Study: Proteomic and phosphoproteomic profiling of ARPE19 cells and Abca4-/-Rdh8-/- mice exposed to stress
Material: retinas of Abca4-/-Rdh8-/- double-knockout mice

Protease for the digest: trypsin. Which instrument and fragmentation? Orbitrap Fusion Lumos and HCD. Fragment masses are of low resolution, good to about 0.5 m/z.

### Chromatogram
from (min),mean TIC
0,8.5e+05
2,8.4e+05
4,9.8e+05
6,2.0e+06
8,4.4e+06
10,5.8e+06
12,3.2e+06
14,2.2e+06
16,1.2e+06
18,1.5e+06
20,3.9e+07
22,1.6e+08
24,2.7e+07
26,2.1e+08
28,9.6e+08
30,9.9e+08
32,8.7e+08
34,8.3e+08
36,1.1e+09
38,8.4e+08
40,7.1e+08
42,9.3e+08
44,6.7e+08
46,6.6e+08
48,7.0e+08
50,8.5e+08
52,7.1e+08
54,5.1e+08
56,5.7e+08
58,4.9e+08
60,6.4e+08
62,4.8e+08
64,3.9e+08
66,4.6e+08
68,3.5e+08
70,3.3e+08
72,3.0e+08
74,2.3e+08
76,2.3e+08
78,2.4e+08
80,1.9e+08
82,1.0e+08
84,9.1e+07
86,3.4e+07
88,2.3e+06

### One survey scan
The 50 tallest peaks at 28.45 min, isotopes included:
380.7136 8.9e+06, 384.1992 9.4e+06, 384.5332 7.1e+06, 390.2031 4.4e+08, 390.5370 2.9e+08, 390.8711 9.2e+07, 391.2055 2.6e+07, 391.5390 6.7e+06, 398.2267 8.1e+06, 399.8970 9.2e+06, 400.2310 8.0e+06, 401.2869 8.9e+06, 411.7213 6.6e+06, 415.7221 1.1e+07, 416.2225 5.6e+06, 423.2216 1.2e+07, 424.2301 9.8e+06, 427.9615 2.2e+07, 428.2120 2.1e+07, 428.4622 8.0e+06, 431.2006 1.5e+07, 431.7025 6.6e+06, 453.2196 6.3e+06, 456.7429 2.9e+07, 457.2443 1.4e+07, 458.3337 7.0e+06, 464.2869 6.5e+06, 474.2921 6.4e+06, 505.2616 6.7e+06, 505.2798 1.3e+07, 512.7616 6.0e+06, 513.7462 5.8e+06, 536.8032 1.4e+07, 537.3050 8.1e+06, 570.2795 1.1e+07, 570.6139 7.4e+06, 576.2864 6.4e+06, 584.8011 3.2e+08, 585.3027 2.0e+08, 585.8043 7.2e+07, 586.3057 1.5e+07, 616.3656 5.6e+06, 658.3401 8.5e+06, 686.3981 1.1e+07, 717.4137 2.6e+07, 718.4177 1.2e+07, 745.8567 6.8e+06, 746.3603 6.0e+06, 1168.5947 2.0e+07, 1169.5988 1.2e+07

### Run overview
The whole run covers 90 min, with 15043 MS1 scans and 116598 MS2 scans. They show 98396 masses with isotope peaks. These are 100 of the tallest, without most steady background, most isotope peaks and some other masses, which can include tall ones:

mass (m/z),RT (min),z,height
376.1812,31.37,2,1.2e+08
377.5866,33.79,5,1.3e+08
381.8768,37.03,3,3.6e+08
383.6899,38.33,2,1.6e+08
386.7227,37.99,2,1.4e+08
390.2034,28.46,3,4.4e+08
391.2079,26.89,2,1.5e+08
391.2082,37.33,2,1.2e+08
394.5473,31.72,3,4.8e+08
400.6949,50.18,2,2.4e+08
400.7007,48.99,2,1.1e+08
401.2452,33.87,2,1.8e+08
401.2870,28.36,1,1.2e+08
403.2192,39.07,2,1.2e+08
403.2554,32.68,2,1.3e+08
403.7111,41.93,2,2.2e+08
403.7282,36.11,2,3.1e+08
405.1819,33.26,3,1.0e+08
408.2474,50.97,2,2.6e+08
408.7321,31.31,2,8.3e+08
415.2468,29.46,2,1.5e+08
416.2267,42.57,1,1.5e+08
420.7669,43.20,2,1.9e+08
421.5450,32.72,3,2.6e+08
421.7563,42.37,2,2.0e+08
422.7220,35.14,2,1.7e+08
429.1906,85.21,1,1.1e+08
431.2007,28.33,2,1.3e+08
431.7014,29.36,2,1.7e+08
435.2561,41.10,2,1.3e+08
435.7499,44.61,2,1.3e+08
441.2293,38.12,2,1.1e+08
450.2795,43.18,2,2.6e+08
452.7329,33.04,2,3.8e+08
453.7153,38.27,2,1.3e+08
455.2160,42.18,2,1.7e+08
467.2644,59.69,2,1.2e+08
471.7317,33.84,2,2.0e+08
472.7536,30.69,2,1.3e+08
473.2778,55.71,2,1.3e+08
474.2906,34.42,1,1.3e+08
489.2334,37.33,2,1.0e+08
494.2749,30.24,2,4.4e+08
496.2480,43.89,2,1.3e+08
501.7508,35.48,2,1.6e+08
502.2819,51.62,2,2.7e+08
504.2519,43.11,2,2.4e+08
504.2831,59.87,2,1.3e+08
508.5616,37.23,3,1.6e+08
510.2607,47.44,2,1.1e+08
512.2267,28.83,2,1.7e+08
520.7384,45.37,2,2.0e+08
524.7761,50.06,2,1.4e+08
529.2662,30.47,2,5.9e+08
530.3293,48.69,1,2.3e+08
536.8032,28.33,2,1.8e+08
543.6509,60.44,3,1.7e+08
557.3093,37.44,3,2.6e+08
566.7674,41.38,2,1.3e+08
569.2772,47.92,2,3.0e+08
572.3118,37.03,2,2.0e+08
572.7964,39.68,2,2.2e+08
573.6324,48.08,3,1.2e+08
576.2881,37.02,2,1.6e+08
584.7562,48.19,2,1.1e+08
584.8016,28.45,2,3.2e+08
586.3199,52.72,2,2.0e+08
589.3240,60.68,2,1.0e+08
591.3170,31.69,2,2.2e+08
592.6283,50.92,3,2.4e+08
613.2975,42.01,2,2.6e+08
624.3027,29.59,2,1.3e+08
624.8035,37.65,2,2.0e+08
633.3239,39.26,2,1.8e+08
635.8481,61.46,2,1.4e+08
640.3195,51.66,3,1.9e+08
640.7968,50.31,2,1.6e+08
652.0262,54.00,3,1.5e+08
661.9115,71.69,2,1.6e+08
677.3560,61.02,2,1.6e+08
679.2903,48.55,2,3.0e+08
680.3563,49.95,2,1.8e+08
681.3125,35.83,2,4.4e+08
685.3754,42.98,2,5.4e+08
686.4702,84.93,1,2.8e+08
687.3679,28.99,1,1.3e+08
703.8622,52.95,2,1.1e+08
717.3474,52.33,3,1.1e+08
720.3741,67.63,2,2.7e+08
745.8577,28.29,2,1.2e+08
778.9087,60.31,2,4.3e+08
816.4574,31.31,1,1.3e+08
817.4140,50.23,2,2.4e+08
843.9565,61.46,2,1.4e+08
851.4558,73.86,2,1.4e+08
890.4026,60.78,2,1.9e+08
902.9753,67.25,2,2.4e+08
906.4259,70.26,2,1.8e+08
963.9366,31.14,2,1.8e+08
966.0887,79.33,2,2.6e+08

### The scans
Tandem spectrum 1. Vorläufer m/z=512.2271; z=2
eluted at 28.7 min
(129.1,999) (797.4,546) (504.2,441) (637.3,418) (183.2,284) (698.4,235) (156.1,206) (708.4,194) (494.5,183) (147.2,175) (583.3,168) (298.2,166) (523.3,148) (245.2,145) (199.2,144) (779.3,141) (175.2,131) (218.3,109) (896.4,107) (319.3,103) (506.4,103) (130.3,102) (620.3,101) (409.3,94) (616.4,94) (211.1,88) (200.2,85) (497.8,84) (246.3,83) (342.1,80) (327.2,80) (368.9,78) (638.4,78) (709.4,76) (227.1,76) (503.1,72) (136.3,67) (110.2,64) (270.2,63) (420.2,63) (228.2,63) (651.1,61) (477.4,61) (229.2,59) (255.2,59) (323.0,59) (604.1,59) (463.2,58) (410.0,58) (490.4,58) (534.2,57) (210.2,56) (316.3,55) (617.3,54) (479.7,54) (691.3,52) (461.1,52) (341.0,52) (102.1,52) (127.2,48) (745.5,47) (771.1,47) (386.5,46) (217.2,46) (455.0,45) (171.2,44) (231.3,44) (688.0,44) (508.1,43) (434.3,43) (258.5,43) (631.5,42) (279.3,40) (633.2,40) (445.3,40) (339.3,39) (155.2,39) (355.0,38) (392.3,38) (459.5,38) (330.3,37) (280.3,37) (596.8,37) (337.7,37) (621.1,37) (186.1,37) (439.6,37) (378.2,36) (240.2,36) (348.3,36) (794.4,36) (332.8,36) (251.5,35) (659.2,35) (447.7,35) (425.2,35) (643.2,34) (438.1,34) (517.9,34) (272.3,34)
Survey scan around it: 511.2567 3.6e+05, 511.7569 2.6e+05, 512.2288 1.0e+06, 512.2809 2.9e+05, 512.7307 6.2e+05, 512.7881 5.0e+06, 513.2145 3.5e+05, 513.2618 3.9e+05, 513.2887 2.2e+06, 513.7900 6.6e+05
Peptide matches: {"EDAANNYAR": "99%"}
Annotated peaks:
102.1 → a1
175.2 → y1
227.1 → b2-H2O
245.2 → b2
298.2 → b3-H2O
319.3 → y5(2+)
392.3 → y3-NH3
409.3 → y3
504.2 → p-NH3(2+)
523.3 → y4
620.3 → y5-NH3
621.1 → y5-NH3 iso1
637.3 → y5
638.4 → y5 iso1
691.3 → y6-NH3
708.4 → y6
709.4 → y6 iso1
779.3 → y7

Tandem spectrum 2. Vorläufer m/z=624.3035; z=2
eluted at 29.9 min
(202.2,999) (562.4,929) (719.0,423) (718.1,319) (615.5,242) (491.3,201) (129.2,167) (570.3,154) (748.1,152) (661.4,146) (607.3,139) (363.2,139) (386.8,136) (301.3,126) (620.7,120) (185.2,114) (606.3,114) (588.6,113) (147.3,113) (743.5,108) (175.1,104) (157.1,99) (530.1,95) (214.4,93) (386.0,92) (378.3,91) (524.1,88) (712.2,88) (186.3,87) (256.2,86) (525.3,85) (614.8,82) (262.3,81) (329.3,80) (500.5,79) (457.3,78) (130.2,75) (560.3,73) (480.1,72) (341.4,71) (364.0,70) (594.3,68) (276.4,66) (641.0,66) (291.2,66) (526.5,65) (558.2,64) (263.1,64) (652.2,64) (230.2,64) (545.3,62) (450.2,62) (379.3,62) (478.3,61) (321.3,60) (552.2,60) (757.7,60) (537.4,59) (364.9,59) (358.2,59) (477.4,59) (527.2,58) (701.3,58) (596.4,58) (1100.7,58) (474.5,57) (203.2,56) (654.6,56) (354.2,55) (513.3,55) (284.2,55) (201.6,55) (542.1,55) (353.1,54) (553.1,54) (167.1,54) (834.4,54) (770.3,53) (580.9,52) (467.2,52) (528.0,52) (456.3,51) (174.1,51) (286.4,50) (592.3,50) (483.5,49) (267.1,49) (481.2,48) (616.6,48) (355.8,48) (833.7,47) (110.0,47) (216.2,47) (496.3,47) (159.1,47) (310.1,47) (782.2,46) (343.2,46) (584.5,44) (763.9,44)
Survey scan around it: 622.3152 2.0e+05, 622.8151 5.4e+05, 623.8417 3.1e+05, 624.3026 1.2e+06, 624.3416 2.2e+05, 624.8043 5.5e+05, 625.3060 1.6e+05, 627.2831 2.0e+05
Peptide matches: {"SNVNDGVAQSTR": "99%"}
Annotated peaks:
157.1 → y1-H2O
174.1 → a2
175.1 → y1
185.2 → b2-NH3
202.2 → b2
284.2 → b3-NH3
301.3 → b3
363.2 → y3
491.3 → y4
513.3 → b5-NH3
524.1 → y10(2+)
530.1 → b5
545.3 → y5-NH3
562.4 → y5
570.3 → b6-NH3
615.5 → p-H2O(2+)
661.4 → y6
718.1 → y7

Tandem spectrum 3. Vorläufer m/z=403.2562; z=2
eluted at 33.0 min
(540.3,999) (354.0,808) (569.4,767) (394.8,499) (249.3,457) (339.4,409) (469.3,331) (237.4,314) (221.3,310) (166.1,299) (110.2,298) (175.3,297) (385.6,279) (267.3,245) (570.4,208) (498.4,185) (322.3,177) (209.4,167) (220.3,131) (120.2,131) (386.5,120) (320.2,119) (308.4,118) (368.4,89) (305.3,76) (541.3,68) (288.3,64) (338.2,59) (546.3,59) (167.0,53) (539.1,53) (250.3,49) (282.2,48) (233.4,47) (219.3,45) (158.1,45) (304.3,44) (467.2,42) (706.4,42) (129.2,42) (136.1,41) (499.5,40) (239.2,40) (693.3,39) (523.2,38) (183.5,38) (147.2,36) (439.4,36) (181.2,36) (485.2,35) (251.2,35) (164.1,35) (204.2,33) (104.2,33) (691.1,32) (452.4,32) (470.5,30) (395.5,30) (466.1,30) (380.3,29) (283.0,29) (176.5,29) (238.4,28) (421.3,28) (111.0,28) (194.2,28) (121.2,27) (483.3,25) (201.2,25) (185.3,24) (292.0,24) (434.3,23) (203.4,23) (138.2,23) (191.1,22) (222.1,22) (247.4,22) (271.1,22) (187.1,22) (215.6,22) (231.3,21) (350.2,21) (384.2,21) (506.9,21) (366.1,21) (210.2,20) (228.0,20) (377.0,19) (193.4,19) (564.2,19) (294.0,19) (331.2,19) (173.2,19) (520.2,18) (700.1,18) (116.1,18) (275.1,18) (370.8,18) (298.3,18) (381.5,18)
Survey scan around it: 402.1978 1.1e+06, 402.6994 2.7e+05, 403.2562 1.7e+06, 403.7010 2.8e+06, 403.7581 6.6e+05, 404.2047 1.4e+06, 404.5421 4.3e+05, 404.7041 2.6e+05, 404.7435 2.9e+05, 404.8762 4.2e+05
Peptide matches: {"VHAIPLR": "98%"}
Annotated peaks:
110.2 → H immonium
175.3 → y1
209.4 → a2
219.3 → b2-H2O
237.4 → b2
308.4 → b3
354.0 → y6(2+)
368.4 → y3-NH3
385.6 → y3
498.4 → y4
499.5 → y4 iso1
569.4 → y5
570.4 → y5 iso1

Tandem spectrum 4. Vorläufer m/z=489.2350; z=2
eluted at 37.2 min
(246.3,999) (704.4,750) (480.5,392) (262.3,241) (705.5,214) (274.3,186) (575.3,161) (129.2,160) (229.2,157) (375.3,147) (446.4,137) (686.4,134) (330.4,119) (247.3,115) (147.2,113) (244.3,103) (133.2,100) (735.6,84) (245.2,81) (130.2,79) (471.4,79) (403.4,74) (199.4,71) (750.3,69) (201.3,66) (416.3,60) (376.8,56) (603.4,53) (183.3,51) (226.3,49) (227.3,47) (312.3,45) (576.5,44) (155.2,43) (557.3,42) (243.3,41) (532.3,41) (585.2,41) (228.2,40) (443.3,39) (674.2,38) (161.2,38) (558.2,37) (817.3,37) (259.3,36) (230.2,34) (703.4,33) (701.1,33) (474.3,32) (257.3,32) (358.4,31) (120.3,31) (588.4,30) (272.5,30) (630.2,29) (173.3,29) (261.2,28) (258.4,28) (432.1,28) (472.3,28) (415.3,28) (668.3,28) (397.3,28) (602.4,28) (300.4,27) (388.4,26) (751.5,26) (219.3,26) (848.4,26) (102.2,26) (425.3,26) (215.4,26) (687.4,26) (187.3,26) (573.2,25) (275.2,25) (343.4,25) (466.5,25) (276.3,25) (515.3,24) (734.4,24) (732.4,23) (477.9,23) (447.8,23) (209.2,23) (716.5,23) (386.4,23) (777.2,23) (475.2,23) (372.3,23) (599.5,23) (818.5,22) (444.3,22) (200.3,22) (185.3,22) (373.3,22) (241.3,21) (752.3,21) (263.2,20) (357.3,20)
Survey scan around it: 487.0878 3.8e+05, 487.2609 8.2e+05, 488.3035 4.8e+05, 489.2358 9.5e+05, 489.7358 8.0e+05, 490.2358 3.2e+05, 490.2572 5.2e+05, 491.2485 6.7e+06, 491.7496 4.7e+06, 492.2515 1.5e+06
Peptide matches: {"C[+57.0215]IEEAIDK": "99%"}
Annotated peaks:
129.2 → y1-H2O
133.2 → a1
147.2 → y1
246.3 → a2
262.3 → y2
274.3 → b2
357.3 → y3-H2O
375.3 → y3 or a3
446.4 → y4
480.5 → p-H2O(2+)
532.3 → b4
557.3 → y5-H2O
575.3 → y5
576.5 → y5 iso1
603.4 → b5
686.4 → y6-H2O
704.4 → y6
705.5 → y6 iso1
716.5 → b6

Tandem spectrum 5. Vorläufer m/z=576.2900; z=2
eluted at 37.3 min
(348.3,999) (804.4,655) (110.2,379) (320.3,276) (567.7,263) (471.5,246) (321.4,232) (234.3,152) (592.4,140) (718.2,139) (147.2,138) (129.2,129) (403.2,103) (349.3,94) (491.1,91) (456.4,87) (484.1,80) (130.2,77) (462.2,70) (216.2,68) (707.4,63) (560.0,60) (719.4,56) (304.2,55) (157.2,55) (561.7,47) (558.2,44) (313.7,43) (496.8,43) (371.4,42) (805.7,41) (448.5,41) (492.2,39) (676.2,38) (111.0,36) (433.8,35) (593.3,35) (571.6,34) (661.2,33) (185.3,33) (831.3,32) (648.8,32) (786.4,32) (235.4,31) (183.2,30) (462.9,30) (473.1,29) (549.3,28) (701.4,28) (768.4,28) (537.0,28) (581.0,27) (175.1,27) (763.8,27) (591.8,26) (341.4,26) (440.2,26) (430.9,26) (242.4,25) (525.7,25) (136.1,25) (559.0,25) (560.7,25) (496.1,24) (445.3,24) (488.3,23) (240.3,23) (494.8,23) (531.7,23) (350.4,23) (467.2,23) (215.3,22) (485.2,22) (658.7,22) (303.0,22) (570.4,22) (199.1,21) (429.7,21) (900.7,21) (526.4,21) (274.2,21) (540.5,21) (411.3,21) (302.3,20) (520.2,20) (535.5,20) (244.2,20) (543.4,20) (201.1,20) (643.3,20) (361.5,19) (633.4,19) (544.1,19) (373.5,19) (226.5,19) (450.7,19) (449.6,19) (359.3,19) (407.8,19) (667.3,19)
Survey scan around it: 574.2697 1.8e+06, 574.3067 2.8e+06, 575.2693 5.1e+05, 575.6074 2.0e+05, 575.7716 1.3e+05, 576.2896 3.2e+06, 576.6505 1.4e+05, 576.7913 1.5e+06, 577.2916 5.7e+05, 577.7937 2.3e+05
Peptide matches: {"[-17.0265]-QVHPDTGISSK": "99%"}
Annotated peaks:
110.2 → H immonium
129.2 → y1-H2O
147.2 → y1
183.2 → a2
216.2 → y2-H2O
234.3 → y2
320.3 → a3
348.3 → b3
445.3 → b4
471.5 → y9(2+)
491.1 → y5
492.2 → y5 iso1
592.4 → y6
593.3 → y6 iso1
661.2 → b6
701.4 → b7-NH3
707.4 → y7
718.2 → b7
719.4 → b7 iso1
804.4 → y8

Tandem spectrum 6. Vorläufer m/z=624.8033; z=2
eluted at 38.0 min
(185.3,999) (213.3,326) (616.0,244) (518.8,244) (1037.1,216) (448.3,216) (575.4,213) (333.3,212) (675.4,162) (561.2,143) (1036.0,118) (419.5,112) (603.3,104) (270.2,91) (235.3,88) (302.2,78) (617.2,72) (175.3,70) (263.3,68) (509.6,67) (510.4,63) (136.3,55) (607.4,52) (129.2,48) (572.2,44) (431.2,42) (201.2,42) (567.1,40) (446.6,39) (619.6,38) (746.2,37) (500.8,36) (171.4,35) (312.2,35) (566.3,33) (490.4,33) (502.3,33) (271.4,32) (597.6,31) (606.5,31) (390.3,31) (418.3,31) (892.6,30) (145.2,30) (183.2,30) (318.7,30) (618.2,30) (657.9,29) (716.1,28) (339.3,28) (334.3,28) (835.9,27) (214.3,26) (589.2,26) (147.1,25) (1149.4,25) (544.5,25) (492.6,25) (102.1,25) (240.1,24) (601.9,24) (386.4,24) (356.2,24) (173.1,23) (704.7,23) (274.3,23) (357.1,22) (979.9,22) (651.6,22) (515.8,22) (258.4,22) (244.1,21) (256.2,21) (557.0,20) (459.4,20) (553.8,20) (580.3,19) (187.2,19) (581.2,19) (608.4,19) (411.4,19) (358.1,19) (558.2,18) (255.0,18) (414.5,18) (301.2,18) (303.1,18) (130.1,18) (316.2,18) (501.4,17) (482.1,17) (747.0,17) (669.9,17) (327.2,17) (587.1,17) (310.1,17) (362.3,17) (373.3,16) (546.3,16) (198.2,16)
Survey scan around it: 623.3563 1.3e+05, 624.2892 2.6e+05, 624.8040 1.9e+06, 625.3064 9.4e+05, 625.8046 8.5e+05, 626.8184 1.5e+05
Peptide matches: {"VIGSGC[+57.0215]NLDSAR": "99%"}
Annotated peaks:
175.3 → y1
185.3 → a2
213.3 → b2
270.2 → b3
333.3 → y3
339.3 → b4-H2O
386.4 → a5
431.2 → y4-NH3
448.3 → y4
518.8 → y10(2+)
561.2 → y5
575.4 → y11(2+)
616.0 → p-H2O(2+)
675.4 → y6

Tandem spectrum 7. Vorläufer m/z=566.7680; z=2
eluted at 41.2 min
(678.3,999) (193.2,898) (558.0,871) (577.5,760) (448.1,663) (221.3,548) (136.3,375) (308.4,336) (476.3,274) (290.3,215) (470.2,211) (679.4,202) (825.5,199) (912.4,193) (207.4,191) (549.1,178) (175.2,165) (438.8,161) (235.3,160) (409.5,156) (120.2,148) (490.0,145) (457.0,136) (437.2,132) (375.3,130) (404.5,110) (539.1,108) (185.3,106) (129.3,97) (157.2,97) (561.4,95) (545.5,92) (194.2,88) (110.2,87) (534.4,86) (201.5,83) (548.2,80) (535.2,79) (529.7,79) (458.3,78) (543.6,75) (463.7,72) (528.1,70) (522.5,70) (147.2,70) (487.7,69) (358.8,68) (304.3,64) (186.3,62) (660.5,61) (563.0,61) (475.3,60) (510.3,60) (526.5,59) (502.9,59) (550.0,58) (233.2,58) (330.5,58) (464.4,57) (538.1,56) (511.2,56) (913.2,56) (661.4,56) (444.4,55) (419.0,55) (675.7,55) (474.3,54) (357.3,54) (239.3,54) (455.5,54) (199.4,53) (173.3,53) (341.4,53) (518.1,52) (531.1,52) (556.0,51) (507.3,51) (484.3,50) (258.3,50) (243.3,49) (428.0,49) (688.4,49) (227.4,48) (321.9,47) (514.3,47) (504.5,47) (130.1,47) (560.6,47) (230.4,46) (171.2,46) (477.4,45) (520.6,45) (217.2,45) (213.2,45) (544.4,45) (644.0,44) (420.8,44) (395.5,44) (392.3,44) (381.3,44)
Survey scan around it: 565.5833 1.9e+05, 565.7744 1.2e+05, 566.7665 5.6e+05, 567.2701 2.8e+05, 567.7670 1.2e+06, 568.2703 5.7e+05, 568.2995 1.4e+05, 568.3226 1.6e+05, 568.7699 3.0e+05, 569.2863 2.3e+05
Peptide matches: {"GYSFTTTAER": "99%"}
Annotated peaks:
120.2 → F immonium
136.3 → Y immonium
157.2 → y1-H2O
175.2 → y1
193.2 → a2
221.3 → b2
290.3 → b3-H2O
304.3 → y2
308.4 → b3
357.3 → y3-H2O
375.3 → y3
437.2 → b4-H2O
457.0 → y8(2+)
458.3 → y4-H2O
476.3 → y4
477.4 → y4 iso1
558.0 → p-H2O(2+)
577.5 → y5
660.5 → y6-H2O
678.3 → y6
679.4 → y6 iso1
825.5 → y7
912.4 → y8
913.2 → y8 iso1

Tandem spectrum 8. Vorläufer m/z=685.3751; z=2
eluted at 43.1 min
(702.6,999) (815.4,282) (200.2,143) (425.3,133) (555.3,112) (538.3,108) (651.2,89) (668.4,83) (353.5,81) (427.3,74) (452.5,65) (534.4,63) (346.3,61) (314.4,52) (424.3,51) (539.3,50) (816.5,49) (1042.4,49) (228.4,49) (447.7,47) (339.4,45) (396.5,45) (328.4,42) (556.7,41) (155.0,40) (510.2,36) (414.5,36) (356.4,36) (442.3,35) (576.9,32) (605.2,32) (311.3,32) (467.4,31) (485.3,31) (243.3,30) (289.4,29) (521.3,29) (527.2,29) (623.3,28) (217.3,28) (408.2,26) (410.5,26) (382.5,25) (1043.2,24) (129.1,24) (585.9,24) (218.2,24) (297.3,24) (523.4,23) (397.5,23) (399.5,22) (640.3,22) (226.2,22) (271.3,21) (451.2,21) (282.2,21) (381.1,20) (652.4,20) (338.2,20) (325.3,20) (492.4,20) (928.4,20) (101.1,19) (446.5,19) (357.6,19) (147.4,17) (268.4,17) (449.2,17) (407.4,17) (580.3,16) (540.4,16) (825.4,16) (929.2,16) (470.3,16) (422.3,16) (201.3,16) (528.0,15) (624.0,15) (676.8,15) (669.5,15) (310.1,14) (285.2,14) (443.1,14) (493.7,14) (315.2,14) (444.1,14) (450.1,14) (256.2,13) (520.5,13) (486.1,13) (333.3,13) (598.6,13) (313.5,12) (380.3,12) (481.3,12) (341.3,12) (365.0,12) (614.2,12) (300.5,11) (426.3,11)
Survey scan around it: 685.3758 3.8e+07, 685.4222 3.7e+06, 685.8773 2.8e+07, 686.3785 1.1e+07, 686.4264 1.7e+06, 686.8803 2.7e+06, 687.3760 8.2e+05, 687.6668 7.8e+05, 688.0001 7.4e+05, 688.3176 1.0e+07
Peptide matches: {"GAAQNIIPASTGAAK": "99%"}
Annotated peaks:
200.2 → b3
271.3 → y3-H2O
289.4 → y3
311.3 → b4-NH3
346.3 → y4
414.5 → a5
424.3 → b5-H2O
425.3 → b5-NH3
426.3 → b5-NH3 iso1
442.3 → b5
443.1 → b5 iso1
534.4 → y6
538.3 → b6-NH3
539.3 → b6-NH3 iso1
555.3 → b6
668.4 → b7
669.5 → b7 iso1
702.6 → y8
815.4 → y9
816.5 → y9 iso1

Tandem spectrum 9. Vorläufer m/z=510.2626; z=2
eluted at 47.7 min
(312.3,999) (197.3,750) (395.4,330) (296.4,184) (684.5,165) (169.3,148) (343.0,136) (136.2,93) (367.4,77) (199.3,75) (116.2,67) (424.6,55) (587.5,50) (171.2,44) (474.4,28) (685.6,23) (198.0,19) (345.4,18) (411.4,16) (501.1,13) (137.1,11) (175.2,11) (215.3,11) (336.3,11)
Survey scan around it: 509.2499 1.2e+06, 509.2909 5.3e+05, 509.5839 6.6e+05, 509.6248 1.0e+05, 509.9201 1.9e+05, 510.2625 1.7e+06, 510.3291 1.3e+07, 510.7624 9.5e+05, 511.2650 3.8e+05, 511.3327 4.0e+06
Peptide matches: {"GDYPLEAVR": "90%"}
Annotated peaks:
136.2 → Y immonium
175.2 → y1
336.3 → b3
343.0 → y6(2+)
345.4 → y3
424.6 → y7(2+)
474.4 → y4
587.5 → y5
684.5 → y6
685.6 → y6 iso1

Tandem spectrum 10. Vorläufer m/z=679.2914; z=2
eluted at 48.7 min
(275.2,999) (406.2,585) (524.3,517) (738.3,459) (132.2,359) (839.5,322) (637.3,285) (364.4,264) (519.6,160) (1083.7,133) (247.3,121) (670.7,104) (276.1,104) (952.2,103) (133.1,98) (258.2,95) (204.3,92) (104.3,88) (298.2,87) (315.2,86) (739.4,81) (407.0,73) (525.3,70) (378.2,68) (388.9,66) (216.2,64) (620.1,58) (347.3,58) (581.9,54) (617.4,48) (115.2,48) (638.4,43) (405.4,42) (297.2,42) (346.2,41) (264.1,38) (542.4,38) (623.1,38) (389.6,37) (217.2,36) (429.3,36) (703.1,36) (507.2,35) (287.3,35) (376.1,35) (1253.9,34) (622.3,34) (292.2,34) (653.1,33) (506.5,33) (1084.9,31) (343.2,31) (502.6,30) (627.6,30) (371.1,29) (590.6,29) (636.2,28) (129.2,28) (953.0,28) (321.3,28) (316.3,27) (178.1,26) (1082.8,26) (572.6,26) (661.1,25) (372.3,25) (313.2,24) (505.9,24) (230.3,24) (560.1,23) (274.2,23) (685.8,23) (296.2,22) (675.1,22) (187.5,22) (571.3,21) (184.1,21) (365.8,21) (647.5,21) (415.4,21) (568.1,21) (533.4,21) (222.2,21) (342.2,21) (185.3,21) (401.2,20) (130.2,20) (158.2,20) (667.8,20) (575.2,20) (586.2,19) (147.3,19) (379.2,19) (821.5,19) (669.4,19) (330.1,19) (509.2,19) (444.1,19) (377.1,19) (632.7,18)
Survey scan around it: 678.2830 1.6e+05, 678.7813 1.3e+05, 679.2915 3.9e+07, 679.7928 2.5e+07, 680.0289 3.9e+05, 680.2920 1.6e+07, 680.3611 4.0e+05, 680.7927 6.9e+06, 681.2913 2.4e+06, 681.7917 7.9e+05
Peptide matches: {"NC[+57.0215]MLTTLC[+57.0215]C[+57.0215]GK": "65%", "NC[+57.0215]MLTTIC[+57.0215]C[+57.0215]GK": "30%"}
The I/L forms fit the peaks equally well.
Annotated peaks, assuming the first:
104.3 → M immonium
129.2 → y1-H2O
147.3 → y1
204.3 → y2
247.3 → a2
258.2 → b2-NH3
275.2 → b2
347.3 → y3-NH3
364.4 → y3
378.2 → a3
406.2 → b3
507.2 → y4-NH3
519.6 → b4
524.3 → y4
525.3 → y4 iso1
637.3 → y5
638.4 → y5 iso1
670.7 → p-H2O(2+)
738.3 → y6
739.4 → y6 iso1
821.5 → y7-H2O
839.5 → y7
1083.7 → y9
1084.9 → y9 iso1

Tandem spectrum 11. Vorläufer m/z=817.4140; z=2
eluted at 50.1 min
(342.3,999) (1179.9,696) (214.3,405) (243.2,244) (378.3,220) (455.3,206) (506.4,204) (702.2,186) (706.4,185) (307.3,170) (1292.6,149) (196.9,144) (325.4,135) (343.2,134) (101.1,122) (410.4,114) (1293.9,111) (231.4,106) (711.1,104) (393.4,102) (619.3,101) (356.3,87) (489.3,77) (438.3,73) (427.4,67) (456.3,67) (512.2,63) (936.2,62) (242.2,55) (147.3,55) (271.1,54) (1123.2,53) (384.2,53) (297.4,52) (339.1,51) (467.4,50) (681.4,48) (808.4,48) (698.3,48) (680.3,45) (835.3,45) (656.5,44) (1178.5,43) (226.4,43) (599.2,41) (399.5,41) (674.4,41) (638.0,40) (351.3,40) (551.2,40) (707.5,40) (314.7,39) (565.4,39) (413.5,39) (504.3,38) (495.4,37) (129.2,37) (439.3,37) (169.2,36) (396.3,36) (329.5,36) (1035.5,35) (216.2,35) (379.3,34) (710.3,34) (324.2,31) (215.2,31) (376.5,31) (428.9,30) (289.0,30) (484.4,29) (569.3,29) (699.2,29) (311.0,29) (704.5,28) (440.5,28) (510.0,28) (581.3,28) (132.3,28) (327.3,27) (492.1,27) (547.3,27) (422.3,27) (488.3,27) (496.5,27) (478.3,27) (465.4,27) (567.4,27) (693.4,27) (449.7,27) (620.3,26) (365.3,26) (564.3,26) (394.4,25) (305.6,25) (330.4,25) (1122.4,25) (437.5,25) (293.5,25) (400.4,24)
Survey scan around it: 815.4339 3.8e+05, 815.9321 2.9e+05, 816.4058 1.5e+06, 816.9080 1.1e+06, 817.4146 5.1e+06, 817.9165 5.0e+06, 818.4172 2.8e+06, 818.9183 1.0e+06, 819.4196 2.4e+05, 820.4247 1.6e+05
Peptide matches: {"VNQIGSVTESIQAC[+57.0215]K": "50%", "VNQIGSVTESLQAC[+57.0215]K": "50%"}
The I/L forms fit the peaks equally well.
Annotated peaks, assuming the first:
129.2 → y1-H2O
147.3 → y1
214.3 → b2
307.3 → y2
325.4 → b3-NH3
342.3 → b3
378.3 → y3
379.3 → y3 iso1
427.4 → a4
437.5 → b4-H2O
438.3 → b4-NH3
455.3 → b4
456.3 → b4 iso1
484.4 → a5
495.4 → b5-NH3
506.4 → y4
619.3 → y5
620.3 → y5 iso1
681.4 → b7-NH3
702.2 → y13-H2O(2+)
706.4 → y6
707.5 → y6 iso1
711.1 → y13(2+)
1179.9 → y11
1292.6 → y12

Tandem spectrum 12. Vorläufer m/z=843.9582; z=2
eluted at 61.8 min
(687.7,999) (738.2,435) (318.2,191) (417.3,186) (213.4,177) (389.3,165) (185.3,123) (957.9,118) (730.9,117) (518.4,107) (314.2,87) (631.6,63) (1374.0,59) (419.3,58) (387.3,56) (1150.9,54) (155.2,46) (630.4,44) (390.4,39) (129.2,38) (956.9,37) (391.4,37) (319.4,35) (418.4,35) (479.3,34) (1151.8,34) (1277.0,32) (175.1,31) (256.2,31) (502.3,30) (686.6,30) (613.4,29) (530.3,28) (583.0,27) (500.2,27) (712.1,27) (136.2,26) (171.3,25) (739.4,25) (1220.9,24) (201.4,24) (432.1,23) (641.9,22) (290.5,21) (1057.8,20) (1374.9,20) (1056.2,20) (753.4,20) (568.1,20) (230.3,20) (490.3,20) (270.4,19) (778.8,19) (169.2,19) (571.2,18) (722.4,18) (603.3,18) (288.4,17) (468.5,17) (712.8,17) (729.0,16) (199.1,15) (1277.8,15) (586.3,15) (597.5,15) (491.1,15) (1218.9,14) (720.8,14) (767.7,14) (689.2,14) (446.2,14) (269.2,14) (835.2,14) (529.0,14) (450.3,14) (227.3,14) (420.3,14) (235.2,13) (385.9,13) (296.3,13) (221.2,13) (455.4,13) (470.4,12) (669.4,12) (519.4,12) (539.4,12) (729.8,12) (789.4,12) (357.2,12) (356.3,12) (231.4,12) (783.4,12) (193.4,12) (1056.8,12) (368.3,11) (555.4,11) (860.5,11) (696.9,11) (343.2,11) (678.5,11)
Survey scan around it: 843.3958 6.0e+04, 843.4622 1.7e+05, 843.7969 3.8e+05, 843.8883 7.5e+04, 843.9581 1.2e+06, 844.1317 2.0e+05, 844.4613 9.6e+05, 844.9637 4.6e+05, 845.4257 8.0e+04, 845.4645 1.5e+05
Peptide matches: {"LVTPGYVPTEQDVLR": "99%"}
Annotated peaks:
136.2 → Y immonium
185.3 → a2
213.4 → b2
314.2 → b3
631.6 → b6
687.7 → y12(2+)
730.9 → b7
738.2 → y13(2+)
957.9 → y8
1057.8 → b10
1277.0 → y11
1277.8 → y11 iso1
1374.0 → y12
1374.9 → y12 iso1

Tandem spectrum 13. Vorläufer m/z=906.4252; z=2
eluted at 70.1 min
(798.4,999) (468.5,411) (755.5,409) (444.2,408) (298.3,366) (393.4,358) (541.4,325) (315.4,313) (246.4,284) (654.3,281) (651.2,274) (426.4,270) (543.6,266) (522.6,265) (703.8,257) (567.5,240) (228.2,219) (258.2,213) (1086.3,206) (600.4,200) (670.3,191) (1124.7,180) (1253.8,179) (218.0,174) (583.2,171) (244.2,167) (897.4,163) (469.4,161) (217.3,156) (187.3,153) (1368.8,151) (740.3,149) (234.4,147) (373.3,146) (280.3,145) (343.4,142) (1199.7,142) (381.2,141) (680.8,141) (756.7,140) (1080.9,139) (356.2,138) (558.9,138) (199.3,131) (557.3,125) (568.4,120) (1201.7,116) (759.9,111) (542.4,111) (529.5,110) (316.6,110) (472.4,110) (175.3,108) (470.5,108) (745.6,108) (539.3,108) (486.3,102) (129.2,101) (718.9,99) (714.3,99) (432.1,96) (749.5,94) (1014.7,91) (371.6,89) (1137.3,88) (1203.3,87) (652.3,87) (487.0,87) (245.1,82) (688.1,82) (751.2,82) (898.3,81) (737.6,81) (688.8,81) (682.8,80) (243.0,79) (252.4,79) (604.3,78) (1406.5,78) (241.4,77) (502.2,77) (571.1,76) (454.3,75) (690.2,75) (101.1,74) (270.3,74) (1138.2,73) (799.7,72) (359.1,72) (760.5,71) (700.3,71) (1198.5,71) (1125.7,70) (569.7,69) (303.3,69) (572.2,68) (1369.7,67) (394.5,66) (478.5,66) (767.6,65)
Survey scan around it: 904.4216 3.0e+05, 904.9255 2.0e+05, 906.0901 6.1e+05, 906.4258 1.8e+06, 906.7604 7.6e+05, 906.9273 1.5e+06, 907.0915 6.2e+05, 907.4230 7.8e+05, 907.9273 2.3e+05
Peptide matches: {"ESVQDENLVFEEFAR": "99%"}
Annotated peaks:
175.3 → y1
199.3 → b2-H2O
217.3 → b2
228.2 → y2-H2O
246.4 → y2
298.3 → b3-H2O
393.4 → y3
394.5 → y3 iso1
426.4 → b4-H2O
444.2 → b4
522.6 → y4
541.4 → b5-H2O
651.2 → y5
652.3 → y5 iso1
670.3 → b6-H2O
798.4 → y6
1014.7 → b9
1124.7 → y9
1125.7 → y9 iso1
1253.8 → y10
1368.8 → y11
1369.7 → y11 iso1

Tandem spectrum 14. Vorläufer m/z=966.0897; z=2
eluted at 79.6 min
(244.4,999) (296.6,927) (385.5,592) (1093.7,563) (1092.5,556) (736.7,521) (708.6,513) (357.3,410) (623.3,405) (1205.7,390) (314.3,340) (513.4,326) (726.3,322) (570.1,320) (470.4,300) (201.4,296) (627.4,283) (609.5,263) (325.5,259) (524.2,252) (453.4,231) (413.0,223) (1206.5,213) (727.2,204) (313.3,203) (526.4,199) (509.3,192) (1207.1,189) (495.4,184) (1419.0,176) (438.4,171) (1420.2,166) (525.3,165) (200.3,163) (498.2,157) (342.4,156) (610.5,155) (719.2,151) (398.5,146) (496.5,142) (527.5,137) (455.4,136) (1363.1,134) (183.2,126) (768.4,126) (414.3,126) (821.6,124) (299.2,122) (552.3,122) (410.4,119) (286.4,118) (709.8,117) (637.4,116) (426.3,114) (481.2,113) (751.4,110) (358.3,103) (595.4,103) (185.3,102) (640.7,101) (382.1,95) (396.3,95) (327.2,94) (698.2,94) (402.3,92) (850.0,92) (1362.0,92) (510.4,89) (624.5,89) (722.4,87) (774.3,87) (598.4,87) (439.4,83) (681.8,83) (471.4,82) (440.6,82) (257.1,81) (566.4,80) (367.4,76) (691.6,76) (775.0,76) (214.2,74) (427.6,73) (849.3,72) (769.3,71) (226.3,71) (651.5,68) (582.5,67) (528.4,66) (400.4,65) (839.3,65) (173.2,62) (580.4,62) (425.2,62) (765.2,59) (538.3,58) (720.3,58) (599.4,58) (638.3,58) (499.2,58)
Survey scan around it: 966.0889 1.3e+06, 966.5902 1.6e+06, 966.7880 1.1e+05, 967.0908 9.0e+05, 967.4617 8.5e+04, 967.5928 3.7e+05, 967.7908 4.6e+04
Peptide matches: {"VTIAQGGVLPNIQAVLLPK": "99%"}
Annotated peaks:
173.2 → a2
183.2 → b2-H2O
201.4 → b2
226.3 → y2-H2O
244.4 → y2
286.4 → a3
314.3 → b3
357.3 → y3
358.3 → y3 iso1
367.4 → b4-H2O
385.5 → b4
453.4 → y4-NH3
470.4 → y4
471.4 → y4 iso1
495.4 → b5-H2O
513.4 → b5
552.3 → b6-H2O
570.1 → b6
609.5 → b7-H2O
627.4 → b7
640.7 → y6
708.6 → b8-H2O
709.8 → b8-H2O iso1
726.3 → b8
751.4 → y7-NH3
768.4 → y7
769.3 → y7 iso1
774.3 → y15(2+)
821.6 → b9-H2O
1092.5 → y10
1205.7 → y11
1362.0 → y13
1419.0 → y14
1420.2 → y14 iso1

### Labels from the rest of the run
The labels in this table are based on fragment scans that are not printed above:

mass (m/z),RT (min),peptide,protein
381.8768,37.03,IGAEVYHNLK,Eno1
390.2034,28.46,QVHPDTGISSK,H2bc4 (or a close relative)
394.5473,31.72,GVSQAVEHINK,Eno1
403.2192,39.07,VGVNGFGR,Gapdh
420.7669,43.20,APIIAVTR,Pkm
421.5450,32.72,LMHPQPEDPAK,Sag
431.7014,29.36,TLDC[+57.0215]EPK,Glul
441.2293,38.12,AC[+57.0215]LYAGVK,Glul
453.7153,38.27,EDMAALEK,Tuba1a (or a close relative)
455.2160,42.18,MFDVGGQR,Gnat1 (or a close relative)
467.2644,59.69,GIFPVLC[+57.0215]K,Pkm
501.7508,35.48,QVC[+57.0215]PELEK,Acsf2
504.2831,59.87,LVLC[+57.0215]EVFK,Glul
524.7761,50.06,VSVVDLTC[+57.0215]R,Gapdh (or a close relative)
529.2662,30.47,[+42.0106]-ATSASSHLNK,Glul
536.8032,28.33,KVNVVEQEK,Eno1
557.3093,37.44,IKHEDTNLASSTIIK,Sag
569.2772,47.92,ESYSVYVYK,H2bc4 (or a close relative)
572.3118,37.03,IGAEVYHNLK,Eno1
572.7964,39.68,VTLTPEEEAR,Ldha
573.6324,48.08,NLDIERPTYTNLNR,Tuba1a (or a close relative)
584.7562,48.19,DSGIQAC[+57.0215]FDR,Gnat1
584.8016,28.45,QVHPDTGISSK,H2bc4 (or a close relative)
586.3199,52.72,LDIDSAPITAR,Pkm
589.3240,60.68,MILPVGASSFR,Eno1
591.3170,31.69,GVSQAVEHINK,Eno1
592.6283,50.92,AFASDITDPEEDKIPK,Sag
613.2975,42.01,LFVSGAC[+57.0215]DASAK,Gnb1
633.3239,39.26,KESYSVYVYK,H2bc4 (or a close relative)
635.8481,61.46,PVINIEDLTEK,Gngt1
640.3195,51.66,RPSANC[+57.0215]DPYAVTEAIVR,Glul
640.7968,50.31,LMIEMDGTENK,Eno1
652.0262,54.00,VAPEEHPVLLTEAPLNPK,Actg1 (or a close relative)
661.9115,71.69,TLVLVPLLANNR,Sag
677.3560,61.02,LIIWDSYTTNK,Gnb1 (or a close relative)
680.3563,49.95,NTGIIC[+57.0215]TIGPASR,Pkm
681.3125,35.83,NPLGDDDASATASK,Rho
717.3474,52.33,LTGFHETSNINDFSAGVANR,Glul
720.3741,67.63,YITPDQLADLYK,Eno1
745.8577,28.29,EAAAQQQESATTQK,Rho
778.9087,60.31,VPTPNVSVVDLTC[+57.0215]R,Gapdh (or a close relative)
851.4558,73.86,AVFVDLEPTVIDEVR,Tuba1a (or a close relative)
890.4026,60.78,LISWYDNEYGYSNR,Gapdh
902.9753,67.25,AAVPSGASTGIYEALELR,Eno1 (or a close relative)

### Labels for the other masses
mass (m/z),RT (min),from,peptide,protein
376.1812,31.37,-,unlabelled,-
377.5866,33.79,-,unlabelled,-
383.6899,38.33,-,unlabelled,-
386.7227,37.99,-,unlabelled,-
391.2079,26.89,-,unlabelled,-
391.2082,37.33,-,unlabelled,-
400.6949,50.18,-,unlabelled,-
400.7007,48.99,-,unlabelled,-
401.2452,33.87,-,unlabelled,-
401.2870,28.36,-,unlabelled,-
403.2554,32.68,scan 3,VHAIPLR,Gnb1 (or a close relative)
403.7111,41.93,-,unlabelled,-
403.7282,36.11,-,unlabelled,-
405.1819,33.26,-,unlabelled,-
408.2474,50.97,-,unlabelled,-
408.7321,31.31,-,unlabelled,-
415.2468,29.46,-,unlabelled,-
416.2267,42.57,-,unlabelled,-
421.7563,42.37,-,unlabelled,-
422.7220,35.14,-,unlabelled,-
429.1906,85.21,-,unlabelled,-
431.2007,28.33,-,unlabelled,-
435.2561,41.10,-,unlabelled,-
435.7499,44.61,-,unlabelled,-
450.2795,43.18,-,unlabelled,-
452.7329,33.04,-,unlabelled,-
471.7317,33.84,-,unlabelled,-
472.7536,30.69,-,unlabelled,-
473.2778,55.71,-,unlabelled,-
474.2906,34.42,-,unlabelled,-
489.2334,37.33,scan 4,C[+57.0215]IEEAIDK,Glul
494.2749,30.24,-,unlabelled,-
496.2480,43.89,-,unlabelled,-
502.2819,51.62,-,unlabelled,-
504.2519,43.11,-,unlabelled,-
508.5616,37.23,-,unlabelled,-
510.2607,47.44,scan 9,GDYPLEAVR,Pkm
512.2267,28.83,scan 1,EDAANNYAR,Tuba1a (or a close relative)
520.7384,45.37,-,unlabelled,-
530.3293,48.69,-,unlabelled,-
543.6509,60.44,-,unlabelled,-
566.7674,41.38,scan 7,GYSFTTTAER,Actg1 (or a close relative)
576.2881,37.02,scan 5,[-17.0265]-QVHPDTGISSK,H2bc4 (or a close relative)
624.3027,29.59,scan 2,SNVNDGVAQSTR,Tpi1
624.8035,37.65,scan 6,VIGSGC[+57.0215]NLDSAR,Ldha (or a close relative)
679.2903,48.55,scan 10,NC[+57.0215]MLTTLC[+57.0215]C[+57.0215]GK (I or L uncertain),Rho
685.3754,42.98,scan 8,GAAQNIIPASTGAAK,Gapdh
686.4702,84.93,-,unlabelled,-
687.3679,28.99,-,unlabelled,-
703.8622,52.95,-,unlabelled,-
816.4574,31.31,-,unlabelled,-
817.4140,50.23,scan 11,VNQIGSVTESIQAC[+57.0215]K (I or L uncertain),Eno1 (or a close relative)
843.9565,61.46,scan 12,LVTPGYVPTEQDVLR,Gnat1
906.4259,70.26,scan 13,ESVQDENLVFEEFAR,Sag
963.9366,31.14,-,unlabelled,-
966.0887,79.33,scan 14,VTIAQGGVLPNIQAVLLPK,H2ac4 (or a close relative)

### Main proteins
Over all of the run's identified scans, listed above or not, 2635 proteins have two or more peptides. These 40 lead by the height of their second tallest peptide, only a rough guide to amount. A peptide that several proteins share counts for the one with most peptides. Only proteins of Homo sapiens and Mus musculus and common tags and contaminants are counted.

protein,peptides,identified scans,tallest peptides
"Histone H2A type 1-B (H2ac4, C0HKE1) (or a close relative)",8,32,7.2e+08 5.6e+08 2.6e+08
"Histone H2B type 1-C/E/G (H2bc4, Q6ZWY9) (or a close relative)",13,82,8.3e+08 4.4e+08 3.0e+08
"Glyceraldehyde-3-phosphate dehydrogenase (Gapdh, P16858)",41,225,5.4e+08 4.3e+08 3.8e+08
"Rhodopsin (Rho, P15409)",16,54,4.4e+08 3.0e+08 1.2e+08
"Alpha-enolase (Eno1, P17182)",45,228,3.6e+08 2.7e+08 2.4e+08
"S-arrestin (Sag, P20443)",50,156,2.6e+08 2.6e+08 2.4e+08
"Guanine nucleotide-binding protein G(I)/G(S)/G(T) subunit beta-1 (Gnb1, P62874)",44,150,3.5e+08 2.6e+08 1.6e+08
"Pyruvate kinase PKM (Pkm, P52480)",59,191,2.0e+08 2.0e+08 1.9e+08
"L-lactate dehydrogenase A chain (Ldha, P06151)",29,79,2.2e+08 2.0e+08 9.8e+07
"Glutamine synthetase (Glul, P15105)",30,108,5.9e+08 1.9e+08 1.7e+08
"Guanine nucleotide-binding protein G(t) subunit alpha-1 (Gnat1, P20612)",26,91,1.7e+08 1.6e+08 1.4e+08
"Actin, cytoplasmic 2 (Actg1, P63260)",33,109,2.1e+08 1.5e+08 1.3e+08
"Tubulin alpha-1A chain (Tuba1a, P68369) (or a close relative)",44,132,1.7e+08 1.4e+08 1.3e+08
"14-3-3 protein epsilon (Ywhae, P62259)",19,52,1.0e+08 1.0e+08 3.3e+07
"Triosephosphate isomerase (Tpi1, P17751)",23,59,1.3e+08 9.9e+07 8.1e+07
"Phosphoglycerate mutase 1 (Pgam1, Q9DBJ1)",25,70,1.0e+08 9.3e+07 8.6e+07
"Tubulin beta-5 chain (Tubb5, P99024)",52,165,8.4e+07 8.3e+07 8.1e+07
"Histone H4 (H4c1, P62806)",8,21,1.6e+08 7.7e+07 5.8e+07
"Fructose-bisphosphate aldolase A (Aldoa, P05064)",29,80,1.3e+08 7.5e+07 7.5e+07
"Guanine nucleotide-binding protein G(T) subunit gamma-T1 (Gngt1, Q61012)",7,17,1.4e+08 7.1e+07 2.1e+07
"Creatine kinase B-type (Ckb, Q04447)",31,133,1.1e+08 7.0e+07 6.9e+07
"Phosphoglycerate kinase 1 (Pgk1, P09411)",32,80,8.0e+07 7.0e+07 6.6e+07
"Sodium/potassium-transporting ATPase subunit alpha-3 (Atp1a3, Q6PIC6)",48,125,7.9e+07 6.3e+07 5.7e+07
"Heterogeneous nuclear ribonucleoproteins A2/B1 (Hnrnpa2b1, O88569)",26,61,6.3e+07 6.0e+07 4.0e+07
"Beta-globin (Hbb-bs, A8DUK4)",14,43,9.6e+07 6.0e+07 5.8e+07
"Malate dehydrogenase, cytoplasmic (Mdh1, P14152)",24,45,5.9e+07 5.4e+07 3.0e+07
"ATP synthase F(1) complex subunit alpha, mitochondrial (Atp5f1a, Q03265)",36,78,5.5e+07 5.3e+07 5.0e+07
"ATP synthase F(1) complex catalytic subunit beta, mitochondrial (Atp5f1b, P56480)",34,111,5.0e+07 4.9e+07 4.8e+07
"Peptidyl-prolyl cis-trans isomerase A (Ppia, P17742)",15,46,6.4e+07 4.9e+07 4.6e+07
"Dihydropyrimidinase-related protein 2 (Dpysl2, O08553)",32,76,6.5e+07 4.8e+07 2.4e+07
"Albumin (Alb, P07724)",45,84,4.7e+07 4.6e+07 4.1e+07
"Heat shock protein HSP 90-alpha (Hsp90aa1, P07901)",47,98,5.4e+07 4.5e+07 3.8e+07
"Elongation factor 1-alpha 1 (Eef1a1, P10126)",20,42,5.7e+07 4.5e+07 4.0e+07
"Heat shock cognate 71 kDa protein (Hspa8, P63017)",36,81,6.4e+07 4.1e+07 3.9e+07
"ADP/ATP translocase 1 (Slc25a4, P48962)",17,34,4.9e+07 3.9e+07 3.7e+07
"Acidic leucine-rich nuclear phosphoprotein 32 family member A (Anp32a, O35381)",10,21,5.4e+07 3.5e+07 2.9e+07
"Syntaxin-binding protein 1 (Stxbp1, O08599)",39,76,3.8e+07 3.4e+07 3.2e+07
"Beta-synuclein (Sncb, Q91ZZ3)",11,15,3.9e+07 3.4e+07 2.2e+06
"Calmodulin-1 (Calm1, P0DP26)",12,38,3.5e+07 3.3e+07 3.2e+07
"Macrophage migration inhibitory factor (Mif, P34884)",5,11,6.0e+07 3.3e+07 1.6e+06